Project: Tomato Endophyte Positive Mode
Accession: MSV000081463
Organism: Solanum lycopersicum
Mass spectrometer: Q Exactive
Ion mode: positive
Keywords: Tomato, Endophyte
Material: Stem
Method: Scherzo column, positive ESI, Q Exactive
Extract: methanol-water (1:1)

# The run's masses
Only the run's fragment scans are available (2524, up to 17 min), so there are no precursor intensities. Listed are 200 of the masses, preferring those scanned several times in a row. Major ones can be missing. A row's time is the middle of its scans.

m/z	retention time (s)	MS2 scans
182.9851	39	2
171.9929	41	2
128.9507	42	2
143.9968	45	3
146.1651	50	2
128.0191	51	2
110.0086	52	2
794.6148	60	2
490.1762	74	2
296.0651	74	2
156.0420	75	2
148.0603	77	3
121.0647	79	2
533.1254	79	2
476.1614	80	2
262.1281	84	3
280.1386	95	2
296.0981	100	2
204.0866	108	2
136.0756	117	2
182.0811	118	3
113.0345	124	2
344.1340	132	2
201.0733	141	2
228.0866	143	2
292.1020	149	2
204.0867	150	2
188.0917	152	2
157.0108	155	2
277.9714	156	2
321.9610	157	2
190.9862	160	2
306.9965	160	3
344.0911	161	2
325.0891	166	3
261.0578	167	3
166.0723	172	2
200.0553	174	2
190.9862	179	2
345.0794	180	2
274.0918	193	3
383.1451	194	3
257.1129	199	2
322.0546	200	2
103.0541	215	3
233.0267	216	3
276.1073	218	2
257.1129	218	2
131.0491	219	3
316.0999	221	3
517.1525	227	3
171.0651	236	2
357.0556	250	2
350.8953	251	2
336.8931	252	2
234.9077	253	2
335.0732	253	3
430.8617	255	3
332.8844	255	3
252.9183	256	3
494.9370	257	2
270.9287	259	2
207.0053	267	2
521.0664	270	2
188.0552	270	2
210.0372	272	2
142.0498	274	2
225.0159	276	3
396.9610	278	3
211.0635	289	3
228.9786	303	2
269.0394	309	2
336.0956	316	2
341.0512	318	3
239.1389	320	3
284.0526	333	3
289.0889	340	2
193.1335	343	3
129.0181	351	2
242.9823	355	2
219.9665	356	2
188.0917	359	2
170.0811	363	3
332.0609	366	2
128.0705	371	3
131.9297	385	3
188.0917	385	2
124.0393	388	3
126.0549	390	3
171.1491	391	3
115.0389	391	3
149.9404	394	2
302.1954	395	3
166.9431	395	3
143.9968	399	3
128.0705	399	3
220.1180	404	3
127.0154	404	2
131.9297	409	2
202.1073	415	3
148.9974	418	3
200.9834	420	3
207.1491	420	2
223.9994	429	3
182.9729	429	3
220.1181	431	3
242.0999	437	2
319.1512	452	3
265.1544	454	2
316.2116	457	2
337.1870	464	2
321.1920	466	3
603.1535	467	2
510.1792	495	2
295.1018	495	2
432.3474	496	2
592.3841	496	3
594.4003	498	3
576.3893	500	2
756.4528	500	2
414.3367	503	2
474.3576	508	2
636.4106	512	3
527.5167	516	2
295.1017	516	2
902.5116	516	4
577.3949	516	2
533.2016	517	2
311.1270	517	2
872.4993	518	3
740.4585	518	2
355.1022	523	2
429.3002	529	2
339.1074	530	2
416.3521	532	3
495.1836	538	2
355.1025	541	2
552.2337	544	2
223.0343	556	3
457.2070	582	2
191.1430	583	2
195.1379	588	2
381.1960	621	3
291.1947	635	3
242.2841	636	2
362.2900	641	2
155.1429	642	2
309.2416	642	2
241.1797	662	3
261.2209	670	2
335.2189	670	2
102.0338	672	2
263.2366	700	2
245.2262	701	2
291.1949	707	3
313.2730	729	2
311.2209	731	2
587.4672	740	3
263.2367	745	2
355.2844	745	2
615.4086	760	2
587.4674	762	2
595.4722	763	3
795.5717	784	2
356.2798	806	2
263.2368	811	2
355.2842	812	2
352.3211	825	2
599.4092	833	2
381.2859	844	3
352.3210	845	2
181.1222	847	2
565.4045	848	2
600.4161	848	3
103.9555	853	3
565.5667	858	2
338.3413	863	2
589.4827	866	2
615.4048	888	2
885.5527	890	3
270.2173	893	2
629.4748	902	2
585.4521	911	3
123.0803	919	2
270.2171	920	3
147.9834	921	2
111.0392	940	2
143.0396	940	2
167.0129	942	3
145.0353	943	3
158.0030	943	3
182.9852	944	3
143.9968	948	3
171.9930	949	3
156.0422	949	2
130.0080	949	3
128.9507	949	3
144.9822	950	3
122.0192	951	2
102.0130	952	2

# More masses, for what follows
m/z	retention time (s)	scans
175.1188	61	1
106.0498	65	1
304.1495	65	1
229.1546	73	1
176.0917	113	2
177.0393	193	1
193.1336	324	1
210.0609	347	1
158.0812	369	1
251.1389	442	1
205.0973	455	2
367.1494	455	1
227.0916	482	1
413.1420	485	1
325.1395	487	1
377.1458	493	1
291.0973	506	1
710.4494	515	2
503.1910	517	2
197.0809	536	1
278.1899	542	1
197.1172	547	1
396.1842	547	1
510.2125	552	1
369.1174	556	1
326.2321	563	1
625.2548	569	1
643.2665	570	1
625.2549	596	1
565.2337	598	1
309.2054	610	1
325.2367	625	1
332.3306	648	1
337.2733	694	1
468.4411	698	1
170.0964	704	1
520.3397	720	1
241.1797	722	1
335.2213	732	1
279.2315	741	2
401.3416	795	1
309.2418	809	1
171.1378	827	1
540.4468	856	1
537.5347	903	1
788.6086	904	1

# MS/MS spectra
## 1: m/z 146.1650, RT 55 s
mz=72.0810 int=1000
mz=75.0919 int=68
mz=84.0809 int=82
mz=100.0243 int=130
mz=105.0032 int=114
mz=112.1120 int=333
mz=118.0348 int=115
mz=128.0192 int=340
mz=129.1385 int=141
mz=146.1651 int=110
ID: [M+H]+ of C7H19N3: spermidine, NCCCCNCCCN.
Chance of each structure for C7H19N3 [M+H]+:
  spermidine, NCCCCNCCCN (0.92)
  something else (0.08)
Peaks:
  72.0810 = C4H10N+
  75.0919 = C3H11N2+
  129.1385 = C7H17N2+
  146.1651 = C7H20N3+ precursor

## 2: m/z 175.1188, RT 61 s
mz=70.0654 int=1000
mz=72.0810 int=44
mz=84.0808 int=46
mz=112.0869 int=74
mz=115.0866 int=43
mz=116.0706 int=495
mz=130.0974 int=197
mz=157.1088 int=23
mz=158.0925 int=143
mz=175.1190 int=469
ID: [M+H]+ of C6H14N4O2, probably Arginine, NC(N)=NCCCC(N)C(=O)O. Likely class: Carboxylic acids and derivatives.
Chance of each structure for C6H14N4O2 [M+H]+:
  Arginine, NC(N)=NCCCC(N)C(=O)O (0.84)
  something else (0.16)
Peaks:
  70.0654 = C4H8N+
  72.0810 = C4H10N+
  84.0808 = C5H10N+
  112.0869 = C5H10N3+
  115.0866 = C5H11N2O+
  116.0706 = C5H10NO2+
  130.0974 = C5H12N3O+
  158.0925 = C6H12N3O2+
  175.1190 = C6H15N4O2+ precursor

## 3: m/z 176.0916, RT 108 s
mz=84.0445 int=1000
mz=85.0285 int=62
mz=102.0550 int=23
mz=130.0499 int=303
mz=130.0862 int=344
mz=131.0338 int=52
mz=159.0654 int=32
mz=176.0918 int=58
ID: [M+H]+ of C7H13NO4, probably Poly(gamma-ethyl L-glutamate), CCOC(=O)CCC(N)C(=O)O. Likely class: Carboxylic acids and derivatives.
Chance of each structure for C7H13NO4 [M+H]+:
  Poly(gamma-ethyl L-glutamate), CCOC(=O)CCC(N)C(=O)O (0.77)
  something else (0.23)
Peaks:
  84.0445 = C4H6NO+
  85.0285 = C4H5O2+
  130.0499 = C5H8NO3+
  130.0862 = C6H12NO2+
  131.0338 = C5H7O4+
  176.0918 = C7H14NO4+ precursor

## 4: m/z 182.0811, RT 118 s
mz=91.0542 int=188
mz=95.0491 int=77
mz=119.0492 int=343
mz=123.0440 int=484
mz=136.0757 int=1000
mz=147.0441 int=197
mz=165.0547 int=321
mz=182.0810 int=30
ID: [M+H]+, C9H11NO3, NC(Cc1ccc(O)cc1)C(=O)O, Tyrosine [level 2]. Compound class: Carboxylic acids and derivatives.
Peaks:
  91.0542 = C7H7+
  95.0491 = C6H7O+
  119.0492 = C8H7O+
  123.0440 = C7H7O2+
  136.0757 = C8H10NO+
  147.0441 = C9H7O2+
  165.0547 = C9H9O3+
  182.0810 = C9H12NO3+ precursor

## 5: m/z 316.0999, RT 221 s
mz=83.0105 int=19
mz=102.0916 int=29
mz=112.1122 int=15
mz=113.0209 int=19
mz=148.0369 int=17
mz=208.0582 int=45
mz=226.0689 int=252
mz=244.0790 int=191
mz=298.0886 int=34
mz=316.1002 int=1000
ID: Neutral formula C11H19NO8 ([M+Na]+); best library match N-Acetylmuramic Acid, SMILES CC(=O)NC1C(O)OC(CO)C(O)C1OC(C)C(=O)O. Compound class: Organic oxygen compounds > Organooxygen compounds.
Peaks:
  83.0105 = C2H4NaO2+
  113.0209 = C3H6NaO3+
  148.0369 = C6H7NNaO2+
  208.0582 = C8H11NNaO4+
  226.0689 = C8H13NNaO5+
  244.0790 = C8H15NNaO6+
  298.0886 = C11H17NNaO7+
  316.1002 = C11H19NNaO8+ precursor

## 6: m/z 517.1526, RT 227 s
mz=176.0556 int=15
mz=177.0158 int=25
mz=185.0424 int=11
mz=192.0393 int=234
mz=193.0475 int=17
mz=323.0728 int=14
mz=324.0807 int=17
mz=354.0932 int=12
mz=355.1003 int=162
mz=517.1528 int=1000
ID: [M+Na]+ of C20H30O14; a weak lead is COc1cc(OC2OC(CO)C(O)C(O)C2O)cc(OC)c1OC1OC(CO)C(O)C(O)C1O or something close to it. Likely class: Organooxygen compounds.
Peaks:
  177.0158 = C7H6NaO4+
  185.0424 = C6H10NaO5+
  192.0393 = C8H9NaO4+•
  193.0475 = C8H10NaO4+
  323.0728 = C13H16NaO8+
  355.1003 = C14H20NaO9+
  517.1528 = C20H30NaO14+ precursor

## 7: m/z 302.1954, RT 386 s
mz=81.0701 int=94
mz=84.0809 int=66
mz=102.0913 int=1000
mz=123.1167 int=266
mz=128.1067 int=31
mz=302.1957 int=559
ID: [M+H]+ of C15H27NO5; best candidate, uncertain: CC1(C)CC(OC(=O)CCC(=O)O)CC(C)(C)N1CCO.
Chance of each structure for C15H27NO5 [M+H]+:
  CC1(C)CC(OC(=O)CCC(=O)O)CC(C)(C)N1CCO (0.65)
  CC1(C)CC(O)CC(C)(C)N1CCOC(=O)CCC(=O)O (0.05)
  CCON1C(C)(C)CC(OC(=O)CCC(=O)O)CC1(C)C (0.04)
  CC(O)N1C(C)(C)CC(OC(=O)CCC(=O)O)CC1(C)C (0.03)
  something else (0.23)
Peaks:
  81.0701 = C6H9+
  84.0809 = C5H10N+
  102.0913 = C5H12NO+
  123.1167 = C9H15+
  302.1957 = C15H28NO5+ precursor

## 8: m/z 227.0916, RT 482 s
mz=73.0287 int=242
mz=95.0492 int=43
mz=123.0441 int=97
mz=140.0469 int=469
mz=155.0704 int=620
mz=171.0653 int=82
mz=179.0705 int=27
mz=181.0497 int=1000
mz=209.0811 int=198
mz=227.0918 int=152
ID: [M+H]+ of C11H14O5, probably COc1cc(C(=O)CCO)cc(OC)c1O. Likely class: Organooxygen compounds.
Chance of each structure for C11H14O5 [M+H]+:
  COc1cc(C(=O)CCO)cc(OC)c1O (0.73)
  something else (0.27)
Peaks:
  73.0287 = C3H5O2+
  95.0492 = C6H7O+
  123.0441 = C7H7O2+
  140.0469 = C7H8O3+•
  155.0704 = C8H11O3+
  171.0653 = C8H11O4+
  181.0497 = C9H9O4+
  209.0811 = C11H13O4+
  227.0918 = C11H15O5+ precursor

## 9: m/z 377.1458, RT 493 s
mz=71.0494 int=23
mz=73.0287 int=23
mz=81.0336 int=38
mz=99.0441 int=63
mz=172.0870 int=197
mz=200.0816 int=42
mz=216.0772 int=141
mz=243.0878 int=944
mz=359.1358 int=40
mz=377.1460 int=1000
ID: Level 2: Riboflavin | C17H20N4O6 | [M+H]+ | [nH]1c(=O)nc2n(CC(O)C(O)C(O)CO)c3cc(C)c(C)cc3nc-2c1=O Regioisomers cannot be ruled out by MS2.
Peaks:
  71.0494 = C4H7O+
  73.0287 = C3H5O2+
  81.0336 = C5H5O+
  99.0441 = C5H7O2+
  172.0870 = C10H10N3+
  200.0816 = C11H10N3O+
  216.0772 = C11H10N3O2+
  243.0878 = C12H11N4O2+
  359.1358 = C17H19N4O5+
  377.1460 = C17H21N4O6+ precursor

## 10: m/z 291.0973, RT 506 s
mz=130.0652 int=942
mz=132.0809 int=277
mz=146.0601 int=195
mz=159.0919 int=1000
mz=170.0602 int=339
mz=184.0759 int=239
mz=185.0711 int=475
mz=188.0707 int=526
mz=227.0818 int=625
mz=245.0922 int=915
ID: [M+H]+ of C14H14N2O5: Malonyltryptophan, O=C(O)CC(=O)NC(Cc1c[nH]c2ccccc12)C(=O)O, or an isomer much like it. Likely class: Carboxylic acids and derivatives.
Chance of each structure for C14H14N2O5 [M+H]+:
  Malonyltryptophan, O=C(O)CC(=O)NC(Cc1c[nH]c2ccccc12)C(=O)O (0.34)
  something else (0.66)
Peaks:
  130.0652 = C9H8N+
  132.0809 = C9H10N+
  146.0601 = C9H8NO+
  159.0919 = C10H11N2+
  170.0602 = C11H8NO+
  184.0759 = C12H10NO+
  185.0711 = C11H9N2O+
  188.0707 = C11H10NO2+
  227.0818 = C13H11N2O2+
  245.0922 = C13H13N2O3+

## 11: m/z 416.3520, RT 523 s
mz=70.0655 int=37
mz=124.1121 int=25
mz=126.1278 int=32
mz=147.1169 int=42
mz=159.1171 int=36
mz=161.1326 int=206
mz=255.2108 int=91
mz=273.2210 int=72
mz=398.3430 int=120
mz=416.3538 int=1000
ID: Level 2: Tomatidine | C27H45NO2 | [M+H]+ | CC1CCC2(NC1)OC1CC3C4CCC5CC(O)CCC5(C)C4CCC3(C)C1C2C No standard was run, so an isomer is possible. Class: Lipids and lipid-like molecules / Steroids and steroid derivatives.
Peaks:
  70.0655 = C4H8N+
  124.1121 = C8H14N+
  126.1278 = C8H16N+
  147.1169 = C11H15+
  159.1171 = C12H15+
  161.1326 = C12H17+
  255.2108 = C19H27+
  273.2210 = C19H29O+
  398.3430 = C27H44NO+
  416.3538 = C27H46NO2+ precursor

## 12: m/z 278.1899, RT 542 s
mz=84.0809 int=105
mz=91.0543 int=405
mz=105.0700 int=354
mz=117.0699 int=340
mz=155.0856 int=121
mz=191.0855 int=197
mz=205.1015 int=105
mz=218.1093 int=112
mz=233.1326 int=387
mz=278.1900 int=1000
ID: [M+H]+, C20H23N, C1(=CCCN(C)C)c2ccccc2CCc2ccccc21, Amitriptyline [level 2] Isomers are not excluded.
Peaks:
  84.0809 = C5H10N+
  91.0543 = C7H7+ benzyl/tropylium
  105.0700 = C8H9+
  117.0699 = C9H9+
  155.0856 = C12H11+
  191.0855 = C15H11+
  205.1015 = C16H13+
  218.1093 = C17H14+•
  233.1326 = C18H17+
  278.1900 = C20H24N+ precursor

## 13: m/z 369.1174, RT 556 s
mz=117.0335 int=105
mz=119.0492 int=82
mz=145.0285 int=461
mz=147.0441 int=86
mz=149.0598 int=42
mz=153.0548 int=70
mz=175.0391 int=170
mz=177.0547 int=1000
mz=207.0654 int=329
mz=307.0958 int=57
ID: [M+H]+ of C17H20O9; probably 4-Feruloylquinic acid, COc1cc(C=CC(=O)OC2C(O)CC(O)(C(=O)O)CC2O)ccc1O or a near isomer.
Chance of each structure for C17H20O9 [M+H]+:
  4-Feruloylquinic acid, COc1cc(C=CC(=O)OC2C(O)CC(O)(C(=O)O)CC2O)ccc1O (0.17)
  3-O-Feruloylquinic acid, COc1cc(C=CC(=O)OC2CC(O)(C(=O)O)CC(O)C2O)ccc1O (0.13)
  Methyl chlorogenate, COC(=O)C1(O)CC(O)C(O)C(OC(=O)C=Cc2ccc(O)c(O)c2)C1 (0.09)
  COc1cc(C=CC(=O)OC2CC(O)(OC=O)CC(O)C2O)ccc1O (0.04)
  something else (0.57)
Peaks:
  117.0335 = C8H5O+
  119.0492 = C8H7O+
  145.0285 = C9H5O2+
  147.0441 = C9H7O2+
  149.0598 = C9H9O2+
  153.0548 = C8H9O3+
  175.0391 = C10H7O3+
  177.0547 = C10H9O3+
  207.0654 = C11H11O4+

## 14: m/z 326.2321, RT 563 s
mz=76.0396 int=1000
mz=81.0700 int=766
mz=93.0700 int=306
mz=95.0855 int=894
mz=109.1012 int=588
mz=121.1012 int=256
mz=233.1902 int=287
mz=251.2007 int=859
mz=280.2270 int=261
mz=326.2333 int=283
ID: Tentatively the lipid FA 16:2;O amide of glycine (C18H31NO4, [M+H]+).
Peaks:
  76.0396 = C2H6NO2+
  81.0700 = C6H9+
  93.0700 = C7H9+
  95.0855 = C7H11+
  109.1012 = C8H13+
  121.1012 = C9H13+
  233.1902 = C16H25O+
  251.2007 = C16H27O2+
  280.2270 = C17H30NO2+
  326.2333 = C18H32NO4+ precursor

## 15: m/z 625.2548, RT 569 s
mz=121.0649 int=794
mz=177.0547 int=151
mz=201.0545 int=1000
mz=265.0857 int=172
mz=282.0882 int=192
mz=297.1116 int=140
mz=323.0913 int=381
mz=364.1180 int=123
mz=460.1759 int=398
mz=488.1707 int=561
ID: [M+H]+ of C36H36N2O8; a weak lead is Cannabisin D, COc1cc(C2c3cc(O)c(OC)cc3C=C(C(=O)NCCc3ccc(O)cc3)C2C(=O)NCCc2ccc(O)cc2)ccc1O or something close to it.
Chance of each structure for C36H36N2O8 [M+H]+:
  Cannabisin D, COc1cc(C2c3cc(O)c(OC)cc3C=C(C(=O)NCCc3ccc(O)cc3)C2C(=O)NCCc2ccc(O)cc2)ccc1O (0.32)
  COc1cc(C2c3cc(O)c(OC)cc3C(=CC(=O)NCCc3ccc(O)cc3)C2C(=O)NCCc2ccc(O)cc2)ccc1O (0.08)
  Grossamide or its isomer, COc1cc(C2Oc3c(OC)cc(C=CC(=O)NCCc4ccc(O)cc4)cc3C2C(=O)NCCc2ccc(O)cc2)ccc1O (0.06)
  Heliotropamide, COc1cc(C=C2C(=O)N(CCc3ccc(O)cc3)C(c3ccc(O)c(OC)c3)C2C(=O)NCCc2ccc(O)cc2)ccc1O (0.03)
  COc1cc(C=C(C(=O)NCCc2ccc(O)cc2)C(=Cc2ccc(O)c(OC)c2)C(=O)NCCc2ccc(O)cc2)ccc1O (0.03)
  something else (0.48)
Peaks:
  121.0649 = C8H9O+
  177.0547 = C10H9O3+
  201.0545 = C12H9O3+
  265.0857 = C17H13O3+
  282.0882 = C17H14O4+•
  297.1116 = C18H17O4+
  323.0913 = C19H15O5+
  364.1180 = C21H18NO5+
  460.1759 = C27H26NO6+
  488.1707 = C28H26NO7+

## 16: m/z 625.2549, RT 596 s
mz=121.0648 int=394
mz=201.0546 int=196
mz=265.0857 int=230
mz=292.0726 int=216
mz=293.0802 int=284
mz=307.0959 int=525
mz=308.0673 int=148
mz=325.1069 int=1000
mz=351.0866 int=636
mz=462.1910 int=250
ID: [M+H]+ of C36H36N2O8; best candidate, uncertain: Grossamide or its isomer, COc1cc(C2Oc3c(OC)cc(C=CC(=O)NCCc4ccc(O)cc4)cc3C2C(=O)NCCc2ccc(O)cc2)ccc1O.
Chance of each structure for C36H36N2O8 [M+H]+:
  Grossamide or its isomer, COc1cc(C2Oc3c(OC)cc(C=CC(=O)NCCc4ccc(O)cc4)cc3C2C(=O)NCCc2ccc(O)cc2)ccc1O (0.54)
  COc1cc(C=C(C(=O)NCCc2ccc(O)cc2)C(=Cc2ccc(O)c(OC)c2)C(=O)NCCc2ccc(O)cc2)ccc1O (0.03)
  something else (0.43)
Peaks:
  121.0648 = C8H9O+
  201.0546 = C12H9O3+
  265.0857 = C17H13O3+
  292.0726 = C18H12O4+•
  293.0802 = C18H13O4+
  307.0959 = C19H15O4+
  308.0673 = C18H12O5+•
  325.1069 = C19H17O5+
  351.0866 = C20H15O6+
  462.1910 = C27H28NO6+

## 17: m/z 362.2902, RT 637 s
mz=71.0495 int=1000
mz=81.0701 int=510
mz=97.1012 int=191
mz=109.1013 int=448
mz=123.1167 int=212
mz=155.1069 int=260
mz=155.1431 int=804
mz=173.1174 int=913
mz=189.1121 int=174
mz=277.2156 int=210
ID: Tentatively the lipid FA 19:1;O3 (C19H36O5, [M+NH4]+).
Peaks:
  71.0495 = C4H7O+
  81.0701 = C6H9+
  97.1012 = C7H13+
  109.1013 = C8H13+
  123.1167 = C9H15+
  155.1069 = C9H15O2+
  155.1431 = C10H19O+
  173.1174 = C9H17O3+
  189.1121 = C9H17O4+
  277.2156 = C18H29O2+

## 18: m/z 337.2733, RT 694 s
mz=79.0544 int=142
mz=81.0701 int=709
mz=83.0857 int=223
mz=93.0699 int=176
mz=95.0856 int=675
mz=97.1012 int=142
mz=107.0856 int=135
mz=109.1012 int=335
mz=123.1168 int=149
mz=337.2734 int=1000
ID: Tentatively the lipid MG 18:2 (C21H38O4, [M+H-H2O]+).
Peaks:
  79.0544 = C6H7+
  81.0701 = C6H9+
  83.0857 = C6H11+
  93.0699 = C7H9+
  95.0856 = C7H11+
  97.1012 = C7H13+
  107.0856 = C8H11+
  109.1012 = C8H13+
  123.1168 = C9H15+
  337.2734 = C21H37O3+ precursor

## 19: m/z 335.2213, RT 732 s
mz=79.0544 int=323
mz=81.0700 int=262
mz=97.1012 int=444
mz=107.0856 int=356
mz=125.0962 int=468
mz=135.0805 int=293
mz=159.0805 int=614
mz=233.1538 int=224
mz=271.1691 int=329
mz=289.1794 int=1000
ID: Tentatively the lipid FA 18:5;O2 ethyl ester (C20H30O4, [M+H]+).
Peaks:
  79.0544 = C6H7+
  81.0700 = C6H9+
  97.1012 = C7H13+
  107.0856 = C8H11+
  125.0962 = C8H13O+
  135.0805 = C9H11O+
  159.0805 = C11H11O+
  233.1538 = C15H21O2+
  271.1691 = C18H23O2+
  289.1794 = C18H25O3+

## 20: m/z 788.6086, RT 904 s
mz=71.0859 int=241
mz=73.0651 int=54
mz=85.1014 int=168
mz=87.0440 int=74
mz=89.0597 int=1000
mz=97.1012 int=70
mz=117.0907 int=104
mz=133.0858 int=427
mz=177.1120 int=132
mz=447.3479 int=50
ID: [M+NH4]+ of C40H82O13; a weak lead is CCCCCCCCCCCCCCCCOCCOCCOCCOCCOCCOCCOCCOCCOCCOCCOCCOCCO or something close to it.
Chance of each structure for C40H82O13 [M+NH4]+:
  CCCCCCCCCCCCCCCCOCCOCCOCCOCCOCCOCCOCCOCCOCCOCCOCCOCCO (0.38)
  CCCCCCCCC(CCCCCC)COCCOCCOCCOCCOCCOCCOCCOCCOCCOCCOCCOCCO (0.05)
  CCCCCCCCCCCCC(CC)COCCOCCOCCOCCOCCOCCOCCOCCOCCOCCOCCOCCO (0.04)
  something else (0.53)
Peaks:
  71.0859 = C5H11+
  73.0651 = C4H9O+
  85.1014 = C6H13+
  87.0440 = C4H7O2+
  89.0597 = C4H9O2+
  97.1012 = C7H13+
  117.0907 = C6H13O2+
  133.0858 = C6H13O3+
  177.1120 = C8H17O4+

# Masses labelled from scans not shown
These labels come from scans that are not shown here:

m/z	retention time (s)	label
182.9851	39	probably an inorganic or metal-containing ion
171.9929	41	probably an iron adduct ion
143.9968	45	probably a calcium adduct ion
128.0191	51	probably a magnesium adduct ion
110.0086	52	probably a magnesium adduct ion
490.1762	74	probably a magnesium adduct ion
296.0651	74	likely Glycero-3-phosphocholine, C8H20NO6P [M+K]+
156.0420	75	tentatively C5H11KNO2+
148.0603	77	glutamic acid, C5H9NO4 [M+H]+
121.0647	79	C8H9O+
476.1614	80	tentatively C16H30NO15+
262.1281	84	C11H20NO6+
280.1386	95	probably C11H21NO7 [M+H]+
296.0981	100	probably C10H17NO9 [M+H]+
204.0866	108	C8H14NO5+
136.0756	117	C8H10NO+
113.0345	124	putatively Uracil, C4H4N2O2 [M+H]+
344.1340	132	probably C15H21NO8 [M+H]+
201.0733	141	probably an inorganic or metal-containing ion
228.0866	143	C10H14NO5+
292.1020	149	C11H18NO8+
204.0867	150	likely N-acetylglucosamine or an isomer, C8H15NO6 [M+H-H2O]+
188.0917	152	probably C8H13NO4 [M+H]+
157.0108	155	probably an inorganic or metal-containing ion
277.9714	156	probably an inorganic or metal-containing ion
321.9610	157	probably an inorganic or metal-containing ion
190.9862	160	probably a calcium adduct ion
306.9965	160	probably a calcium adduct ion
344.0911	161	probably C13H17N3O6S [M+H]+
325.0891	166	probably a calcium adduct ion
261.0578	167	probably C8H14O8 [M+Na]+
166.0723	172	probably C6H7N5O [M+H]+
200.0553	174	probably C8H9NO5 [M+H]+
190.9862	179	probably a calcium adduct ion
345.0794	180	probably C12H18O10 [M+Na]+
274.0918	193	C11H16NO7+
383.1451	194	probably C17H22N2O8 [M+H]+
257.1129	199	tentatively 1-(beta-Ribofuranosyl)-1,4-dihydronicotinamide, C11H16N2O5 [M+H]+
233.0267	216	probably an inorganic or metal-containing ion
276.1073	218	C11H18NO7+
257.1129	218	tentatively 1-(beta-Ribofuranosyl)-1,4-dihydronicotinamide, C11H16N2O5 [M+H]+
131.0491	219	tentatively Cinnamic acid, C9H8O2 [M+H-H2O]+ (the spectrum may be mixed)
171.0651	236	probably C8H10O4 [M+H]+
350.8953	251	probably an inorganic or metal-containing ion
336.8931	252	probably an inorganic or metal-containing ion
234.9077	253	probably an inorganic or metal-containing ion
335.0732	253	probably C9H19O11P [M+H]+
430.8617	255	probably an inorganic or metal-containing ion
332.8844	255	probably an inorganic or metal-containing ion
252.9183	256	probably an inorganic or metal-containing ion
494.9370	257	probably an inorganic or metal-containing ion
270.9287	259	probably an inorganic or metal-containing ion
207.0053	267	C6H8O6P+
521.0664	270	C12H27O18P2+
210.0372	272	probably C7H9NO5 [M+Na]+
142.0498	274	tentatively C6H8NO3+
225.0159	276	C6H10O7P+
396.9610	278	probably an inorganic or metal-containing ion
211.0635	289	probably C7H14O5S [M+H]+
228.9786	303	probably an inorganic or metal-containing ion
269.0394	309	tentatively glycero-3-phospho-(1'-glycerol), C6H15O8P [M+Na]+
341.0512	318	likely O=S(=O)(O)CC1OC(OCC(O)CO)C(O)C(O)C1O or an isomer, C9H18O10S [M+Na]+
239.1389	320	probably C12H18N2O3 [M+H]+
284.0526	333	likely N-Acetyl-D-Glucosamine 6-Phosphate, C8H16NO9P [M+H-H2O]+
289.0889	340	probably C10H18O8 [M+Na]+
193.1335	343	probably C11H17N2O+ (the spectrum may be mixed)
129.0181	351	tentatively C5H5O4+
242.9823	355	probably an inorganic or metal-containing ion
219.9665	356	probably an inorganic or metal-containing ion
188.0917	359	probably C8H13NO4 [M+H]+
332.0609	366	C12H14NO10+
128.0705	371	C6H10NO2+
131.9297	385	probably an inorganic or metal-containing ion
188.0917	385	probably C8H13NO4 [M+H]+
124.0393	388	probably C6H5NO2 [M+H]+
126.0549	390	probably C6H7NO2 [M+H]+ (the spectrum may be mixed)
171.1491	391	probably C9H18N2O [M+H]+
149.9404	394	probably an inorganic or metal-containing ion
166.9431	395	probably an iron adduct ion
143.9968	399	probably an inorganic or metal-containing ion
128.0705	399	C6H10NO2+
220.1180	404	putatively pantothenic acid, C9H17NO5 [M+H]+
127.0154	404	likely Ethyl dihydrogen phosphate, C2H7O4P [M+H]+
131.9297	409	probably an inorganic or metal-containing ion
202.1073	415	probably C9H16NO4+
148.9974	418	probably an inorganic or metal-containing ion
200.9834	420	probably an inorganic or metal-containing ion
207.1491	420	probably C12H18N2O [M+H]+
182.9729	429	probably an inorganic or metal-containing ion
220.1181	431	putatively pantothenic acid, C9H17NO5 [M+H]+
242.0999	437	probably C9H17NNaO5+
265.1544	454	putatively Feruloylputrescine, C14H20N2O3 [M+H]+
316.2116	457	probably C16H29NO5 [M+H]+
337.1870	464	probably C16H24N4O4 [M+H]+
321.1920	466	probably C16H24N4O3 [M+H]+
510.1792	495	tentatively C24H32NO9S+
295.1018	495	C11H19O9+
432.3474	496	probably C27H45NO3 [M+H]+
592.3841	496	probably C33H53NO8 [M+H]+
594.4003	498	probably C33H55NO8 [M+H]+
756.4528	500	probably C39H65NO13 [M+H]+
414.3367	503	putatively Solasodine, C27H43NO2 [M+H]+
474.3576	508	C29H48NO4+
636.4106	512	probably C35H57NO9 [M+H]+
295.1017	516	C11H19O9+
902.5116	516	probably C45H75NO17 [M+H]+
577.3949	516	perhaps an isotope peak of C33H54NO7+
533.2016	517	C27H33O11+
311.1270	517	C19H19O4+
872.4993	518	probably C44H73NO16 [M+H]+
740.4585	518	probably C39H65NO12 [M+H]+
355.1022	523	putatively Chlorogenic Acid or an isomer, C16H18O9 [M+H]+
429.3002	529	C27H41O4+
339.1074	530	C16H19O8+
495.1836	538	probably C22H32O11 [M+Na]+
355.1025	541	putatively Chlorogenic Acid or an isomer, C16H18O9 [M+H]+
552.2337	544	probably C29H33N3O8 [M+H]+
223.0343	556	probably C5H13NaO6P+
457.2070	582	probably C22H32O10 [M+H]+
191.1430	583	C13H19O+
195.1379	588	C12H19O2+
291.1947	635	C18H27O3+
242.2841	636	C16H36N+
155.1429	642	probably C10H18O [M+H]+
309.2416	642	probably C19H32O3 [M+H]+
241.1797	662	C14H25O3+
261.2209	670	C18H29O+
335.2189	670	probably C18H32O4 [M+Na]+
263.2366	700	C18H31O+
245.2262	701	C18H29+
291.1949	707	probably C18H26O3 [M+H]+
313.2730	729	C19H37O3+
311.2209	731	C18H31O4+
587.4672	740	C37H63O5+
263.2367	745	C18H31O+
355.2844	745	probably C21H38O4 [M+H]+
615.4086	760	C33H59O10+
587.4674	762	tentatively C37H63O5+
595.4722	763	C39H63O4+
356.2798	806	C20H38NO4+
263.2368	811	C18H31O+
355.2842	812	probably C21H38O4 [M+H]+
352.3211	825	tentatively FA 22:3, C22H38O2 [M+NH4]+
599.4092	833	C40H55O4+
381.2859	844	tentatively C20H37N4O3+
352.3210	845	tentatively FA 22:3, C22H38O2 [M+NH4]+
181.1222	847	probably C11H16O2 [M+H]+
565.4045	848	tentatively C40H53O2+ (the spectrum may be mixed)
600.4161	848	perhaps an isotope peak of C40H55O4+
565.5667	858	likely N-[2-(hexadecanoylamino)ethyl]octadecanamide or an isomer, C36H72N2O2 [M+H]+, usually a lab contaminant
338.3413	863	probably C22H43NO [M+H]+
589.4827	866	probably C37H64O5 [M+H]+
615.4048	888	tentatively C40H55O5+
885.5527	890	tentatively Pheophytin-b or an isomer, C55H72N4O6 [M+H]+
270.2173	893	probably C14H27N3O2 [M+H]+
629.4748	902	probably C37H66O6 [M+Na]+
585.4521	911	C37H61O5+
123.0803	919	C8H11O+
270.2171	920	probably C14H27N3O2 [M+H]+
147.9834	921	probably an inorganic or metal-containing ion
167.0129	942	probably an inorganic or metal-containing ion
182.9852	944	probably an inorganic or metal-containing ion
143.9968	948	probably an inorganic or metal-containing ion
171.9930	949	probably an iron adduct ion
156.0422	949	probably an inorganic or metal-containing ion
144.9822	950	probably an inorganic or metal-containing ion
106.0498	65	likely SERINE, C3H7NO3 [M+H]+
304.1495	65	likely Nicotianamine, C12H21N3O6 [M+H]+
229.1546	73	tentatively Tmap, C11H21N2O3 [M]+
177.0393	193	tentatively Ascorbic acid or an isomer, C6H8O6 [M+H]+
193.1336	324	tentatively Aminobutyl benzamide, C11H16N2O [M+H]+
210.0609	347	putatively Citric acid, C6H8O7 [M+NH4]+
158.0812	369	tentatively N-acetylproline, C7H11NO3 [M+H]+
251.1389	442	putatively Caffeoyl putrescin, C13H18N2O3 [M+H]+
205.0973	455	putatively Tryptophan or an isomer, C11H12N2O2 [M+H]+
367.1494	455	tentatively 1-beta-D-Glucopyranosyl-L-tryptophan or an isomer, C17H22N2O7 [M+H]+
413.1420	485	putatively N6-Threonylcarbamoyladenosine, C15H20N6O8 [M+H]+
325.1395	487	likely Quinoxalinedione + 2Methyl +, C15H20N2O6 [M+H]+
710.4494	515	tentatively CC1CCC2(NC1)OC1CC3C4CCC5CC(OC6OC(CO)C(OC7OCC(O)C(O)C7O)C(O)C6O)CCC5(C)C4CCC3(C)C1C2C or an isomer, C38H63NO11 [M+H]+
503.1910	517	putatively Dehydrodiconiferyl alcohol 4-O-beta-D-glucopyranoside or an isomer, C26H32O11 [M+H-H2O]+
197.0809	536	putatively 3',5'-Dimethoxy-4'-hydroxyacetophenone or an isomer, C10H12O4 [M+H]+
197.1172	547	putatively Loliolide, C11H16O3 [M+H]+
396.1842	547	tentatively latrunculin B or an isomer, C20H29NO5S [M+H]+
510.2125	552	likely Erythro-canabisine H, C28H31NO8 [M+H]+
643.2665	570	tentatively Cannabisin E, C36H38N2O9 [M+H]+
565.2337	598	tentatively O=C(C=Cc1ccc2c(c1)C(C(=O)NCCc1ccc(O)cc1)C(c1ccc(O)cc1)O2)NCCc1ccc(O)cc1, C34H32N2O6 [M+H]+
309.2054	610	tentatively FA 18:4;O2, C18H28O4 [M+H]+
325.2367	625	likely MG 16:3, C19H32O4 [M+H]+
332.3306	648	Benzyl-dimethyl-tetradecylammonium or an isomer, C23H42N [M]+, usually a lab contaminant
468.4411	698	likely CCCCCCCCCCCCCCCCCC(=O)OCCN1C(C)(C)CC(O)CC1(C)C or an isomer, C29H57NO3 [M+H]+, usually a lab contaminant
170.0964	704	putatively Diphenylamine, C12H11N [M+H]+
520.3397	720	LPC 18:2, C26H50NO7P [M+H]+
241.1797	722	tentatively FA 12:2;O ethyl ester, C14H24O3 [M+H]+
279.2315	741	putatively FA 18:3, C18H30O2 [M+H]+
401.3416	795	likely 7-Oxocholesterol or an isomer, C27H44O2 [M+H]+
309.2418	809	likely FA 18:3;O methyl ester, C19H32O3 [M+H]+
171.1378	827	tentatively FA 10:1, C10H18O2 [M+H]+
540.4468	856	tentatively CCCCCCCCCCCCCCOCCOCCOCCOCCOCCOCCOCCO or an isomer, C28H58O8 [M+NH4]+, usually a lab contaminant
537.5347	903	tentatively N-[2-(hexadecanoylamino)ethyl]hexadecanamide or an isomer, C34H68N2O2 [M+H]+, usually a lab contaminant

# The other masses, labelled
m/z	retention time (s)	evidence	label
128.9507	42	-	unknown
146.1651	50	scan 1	spermidine, C7H19N3 [M+H]+
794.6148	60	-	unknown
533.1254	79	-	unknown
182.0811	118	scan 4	putatively Tyrosine, C9H11NO3 [M+H]+
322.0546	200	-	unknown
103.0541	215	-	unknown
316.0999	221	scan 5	putatively N-Acetylmuramic Acid, C11H19NO8 [M+Na]+
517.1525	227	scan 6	tentatively COc1cc(OC2OC(CO)C(O)C(O)C2O)cc(OC)c1OC1OC(CO)C(O)C(O)C1O or an isomer, C20H30O14 [M+Na]+
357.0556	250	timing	probably [M+Na]+ of the molecule that gives 335.0732 (C9H19O11P)
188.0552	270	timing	probably [M+H]+ of the molecule that gives 210.0372 (C7H9NO5)
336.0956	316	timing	probably [M+NH4]+ of the molecule that gives 341.0512 (likely O=S(=O)(O)CC1OC(OCC(O)CO)C(O)C(O)C1O or an isomer)
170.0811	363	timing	probably [M+H-H2O]+ of the molecule that gives 188.0917 (C8H13NO4)
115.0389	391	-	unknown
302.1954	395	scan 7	tentatively CC1(C)CC(OC(=O)CCC(=O)O)CC(C)(C)N1CCO, C15H27NO5 [M+H]+, usually a lab contaminant
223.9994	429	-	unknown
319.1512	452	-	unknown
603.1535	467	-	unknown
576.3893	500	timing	probably [M+H-H2O]+ of the molecule that gives 594.4003 (C33H55NO8)
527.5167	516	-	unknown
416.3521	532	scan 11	putatively Tomatidine, C27H45NO2 [M+H]+
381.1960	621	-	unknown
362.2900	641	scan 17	tentatively FA 19:1;O3, C19H36O5 [M+NH4]+
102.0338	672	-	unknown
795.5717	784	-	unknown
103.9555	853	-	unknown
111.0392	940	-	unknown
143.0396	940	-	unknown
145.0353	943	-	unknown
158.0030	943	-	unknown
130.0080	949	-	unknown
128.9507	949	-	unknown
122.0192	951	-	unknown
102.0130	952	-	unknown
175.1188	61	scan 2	likely Arginine, C6H14N4O2 [M+H]+
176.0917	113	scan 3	likely Poly(gamma-ethyl L-glutamate), C7H13NO4 [M+H]+
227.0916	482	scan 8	likely COc1cc(C(=O)CCO)cc(OC)c1O, C11H14O5 [M+H]+
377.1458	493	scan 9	putatively Riboflavin, C17H20N4O6 [M+H]+
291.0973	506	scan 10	Malonyltryptophan or an isomer, C14H14N2O5 [M+H]+
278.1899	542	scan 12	putatively Amitriptyline, C20H23N [M+H]+
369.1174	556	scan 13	likely 4-Feruloylquinic acid or an isomer, C17H20O9 [M+H]+
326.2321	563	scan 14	tentatively FA 16:2;O amide of glycine, C18H31NO4 [M+H]+
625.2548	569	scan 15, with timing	tentatively Cannabisin D or an isomer, C36H36N2O8 [M+H]+, though it may just be [M+H-H2O]+ of the molecule that gives 643.2665 (tentatively Cannabisin E)
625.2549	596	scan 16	tentatively Grossamide or its isomer, C36H36N2O8 [M+H]+
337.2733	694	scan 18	tentatively MG 18:2, C21H38O4 [M+H-H2O]+
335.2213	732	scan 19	tentatively FA 18:5;O2 ethyl ester, C20H30O4 [M+H]+
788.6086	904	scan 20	tentatively CCCCCCCCCCCCCCCCOCCOCCOCCOCCOCCOCCOCCOCCOCCOCCOCCOCCO or an isomer, C40H82O13 [M+NH4]+, usually a lab contaminant

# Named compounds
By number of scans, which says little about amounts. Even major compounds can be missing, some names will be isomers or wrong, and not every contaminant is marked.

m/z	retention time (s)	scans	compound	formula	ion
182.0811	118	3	putatively Tyrosine	C9H11NO3	[M+H]+
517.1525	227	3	tentatively COc1cc(OC2OC(CO)C(O)C(O)C2O)cc(OC)c1OC1OC(CO)C(O)C(O)C1O or an isomer	C20H30O14	[M+Na]+
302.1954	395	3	tentatively CC1(C)CC(OC(=O)CCC(=O)O)CC(C)(C)N1CCO, usually a lab contaminant	C15H27NO5	[M+H]+
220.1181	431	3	putatively pantothenic acid	C9H17NO5	[M+H]+
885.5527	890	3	tentatively Pheophytin-b or an isomer	C55H72N4O6	[M+H]+
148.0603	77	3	glutamic acid	C5H9NO4	[M+H]+
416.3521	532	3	putatively Tomatidine	C27H45NO2	[M+H]+
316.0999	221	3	putatively N-Acetylmuramic Acid	C11H19NO8	[M+Na]+
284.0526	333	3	likely N-Acetyl-D-Glucosamine 6-Phosphate	C8H16NO9P	[M+H-H2O]+
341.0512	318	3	likely O=S(=O)(O)CC1OC(OCC(O)CO)C(O)C(O)C1O or an isomer	C9H18O10S	[M+Na]+
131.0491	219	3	tentatively Cinnamic acid (the spectrum may be mixed)	C9H8O2	[M+H-H2O]+
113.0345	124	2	putatively Uracil	C4H4N2O2	[M+H]+
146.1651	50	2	spermidine	C7H19N3	[M+H]+
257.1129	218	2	tentatively 1-(beta-Ribofuranosyl)-1,4-dihydronicotinamide	C11H16N2O5	[M+H]+
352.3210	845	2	tentatively FA 22:3	C22H38O2	[M+NH4]+
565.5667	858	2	likely N-[2-(hexadecanoylamino)ethyl]octadecanamide or an isomer, usually a lab contaminant	C36H72N2O2	[M+H]+
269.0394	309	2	tentatively glycero-3-phospho-(1'-glycerol)	C6H15O8P	[M+Na]+
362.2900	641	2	tentatively FA 19:1;O3	C19H36O5	[M+NH4]+
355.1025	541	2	putatively Chlorogenic Acid or an isomer	C16H18O9	[M+H]+
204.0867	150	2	likely N-acetylglucosamine or an isomer	C8H15NO6	[M+H-H2O]+
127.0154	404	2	likely Ethyl dihydrogen phosphate	C2H7O4P	[M+H]+
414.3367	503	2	putatively Solasodine	C27H43NO2	[M+H]+
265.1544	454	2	putatively Feruloylputrescine	C14H20N2O3	[M+H]+
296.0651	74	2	likely Glycero-3-phosphocholine	C8H20NO6P	[M+K]+
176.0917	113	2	likely Poly(gamma-ethyl L-glutamate)	C7H13NO4	[M+H]+
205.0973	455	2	putatively Tryptophan or an isomer	C11H12N2O2	[M+H]+
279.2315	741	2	putatively FA 18:3	C18H30O2	[M+H]+
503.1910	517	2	putatively Dehydrodiconiferyl alcohol 4-O-beta-D-glucopyranoside or an isomer	C26H32O11	[M+H-H2O]+
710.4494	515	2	tentatively CC1CCC2(NC1)OC1CC3C4CCC5CC(OC6OC(CO)C(OC7OCC(O)C(O)C7O)C(O)C6O)CCC5(C)C4CCC3(C)C1C2C or an isomer	C38H63NO11	[M+H]+
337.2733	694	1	tentatively MG 18:2	C21H38O4	[M+H-H2O]+
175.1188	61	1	likely Arginine	C6H14N4O2	[M+H]+
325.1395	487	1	likely Quinoxalinedione + 2Methyl +	C15H20N2O6	[M+H]+
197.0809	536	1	putatively 3',5'-Dimethoxy-4'-hydroxyacetophenone or an isomer	C10H12O4	[M+H]+
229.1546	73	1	tentatively Tmap	C11H21N2O3	[M]+
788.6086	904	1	tentatively CCCCCCCCCCCCCCCCOCCOCCOCCOCCOCCOCCOCCOCCOCCOCCOCCOCCO or an isomer, usually a lab contaminant	C40H82O13	[M+NH4]+
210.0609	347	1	putatively Citric acid	C6H8O7	[M+NH4]+
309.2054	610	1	tentatively FA 18:4;O2	C18H28O4	[M+H]+
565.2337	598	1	tentatively O=C(C=Cc1ccc2c(c1)C(C(=O)NCCc1ccc(O)cc1)C(c1ccc(O)cc1)O2)NCCc1ccc(O)cc1	C34H32N2O6	[M+H]+
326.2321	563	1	tentatively FA 16:2;O amide of glycine	C18H31NO4	[M+H]+
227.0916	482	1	likely COc1cc(C(=O)CCO)cc(OC)c1O	C11H14O5	[M+H]+
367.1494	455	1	tentatively 1-beta-D-Glucopyranosyl-L-tryptophan or an isomer	C17H22N2O7	[M+H]+
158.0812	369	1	tentatively N-acetylproline	C7H11NO3	[M+H]+
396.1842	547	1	tentatively latrunculin B or an isomer	C20H29NO5S	[M+H]+
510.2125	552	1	likely Erythro-canabisine H	C28H31NO8	[M+H]+
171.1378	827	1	tentatively FA 10:1	C10H18O2	[M+H]+
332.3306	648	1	Benzyl-dimethyl-tetradecylammonium or an isomer, usually a lab contaminant	C23H42N	[M]+
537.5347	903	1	tentatively N-[2-(hexadecanoylamino)ethyl]hexadecanamide or an isomer, usually a lab contaminant	C34H68N2O2	[M+H]+
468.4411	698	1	likely CCCCCCCCCCCCCCCCCC(=O)OCCN1C(C)(C)CC(O)CC1(C)C or an isomer, usually a lab contaminant	C29H57NO3	[M+H]+
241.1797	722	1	tentatively FA 12:2;O ethyl ester	C14H24O3	[M+H]+
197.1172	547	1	putatively Loliolide	C11H16O3	[M+H]+
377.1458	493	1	putatively Riboflavin	C17H20N4O6	[M+H]+
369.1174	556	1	likely 4-Feruloylquinic acid or an isomer	C17H20O9	[M+H]+
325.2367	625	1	likely MG 16:3	C19H32O4	[M+H]+
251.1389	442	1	putatively Caffeoyl putrescin	C13H18N2O3	[M+H]+
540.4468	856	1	tentatively CCCCCCCCCCCCCCOCCOCCOCCOCCOCCOCCOCCO or an isomer, usually a lab contaminant	C28H58O8	[M+NH4]+
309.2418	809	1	likely FA 18:3;O methyl ester	C19H32O3	[M+H]+
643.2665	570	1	tentatively Cannabisin E	C36H38N2O9	[M+H]+
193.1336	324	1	tentatively Aminobutyl benzamide	C11H16N2O	[M+H]+
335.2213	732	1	tentatively FA 18:5;O2 ethyl ester	C20H30O4	[M+H]+
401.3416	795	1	likely 7-Oxocholesterol or an isomer	C27H44O2	[M+H]+
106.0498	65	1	likely SERINE	C3H7NO3	[M+H]+
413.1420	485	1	putatively N6-Threonylcarbamoyladenosine	C15H20N6O8	[M+H]+
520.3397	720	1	LPC 18:2	C26H50NO7P	[M+H]+
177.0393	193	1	tentatively Ascorbic acid or an isomer	C6H8O6	[M+H]+
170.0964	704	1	putatively Diphenylamine	C12H11N	[M+H]+
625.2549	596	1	tentatively Grossamide or its isomer	C36H36N2O8	[M+H]+
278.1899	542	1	putatively Amitriptyline	C20H23N	[M+H]+
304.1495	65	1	likely Nicotianamine	C12H21N3O6	[M+H]+
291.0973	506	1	Malonyltryptophan or an isomer	C14H14N2O5	[M+H]+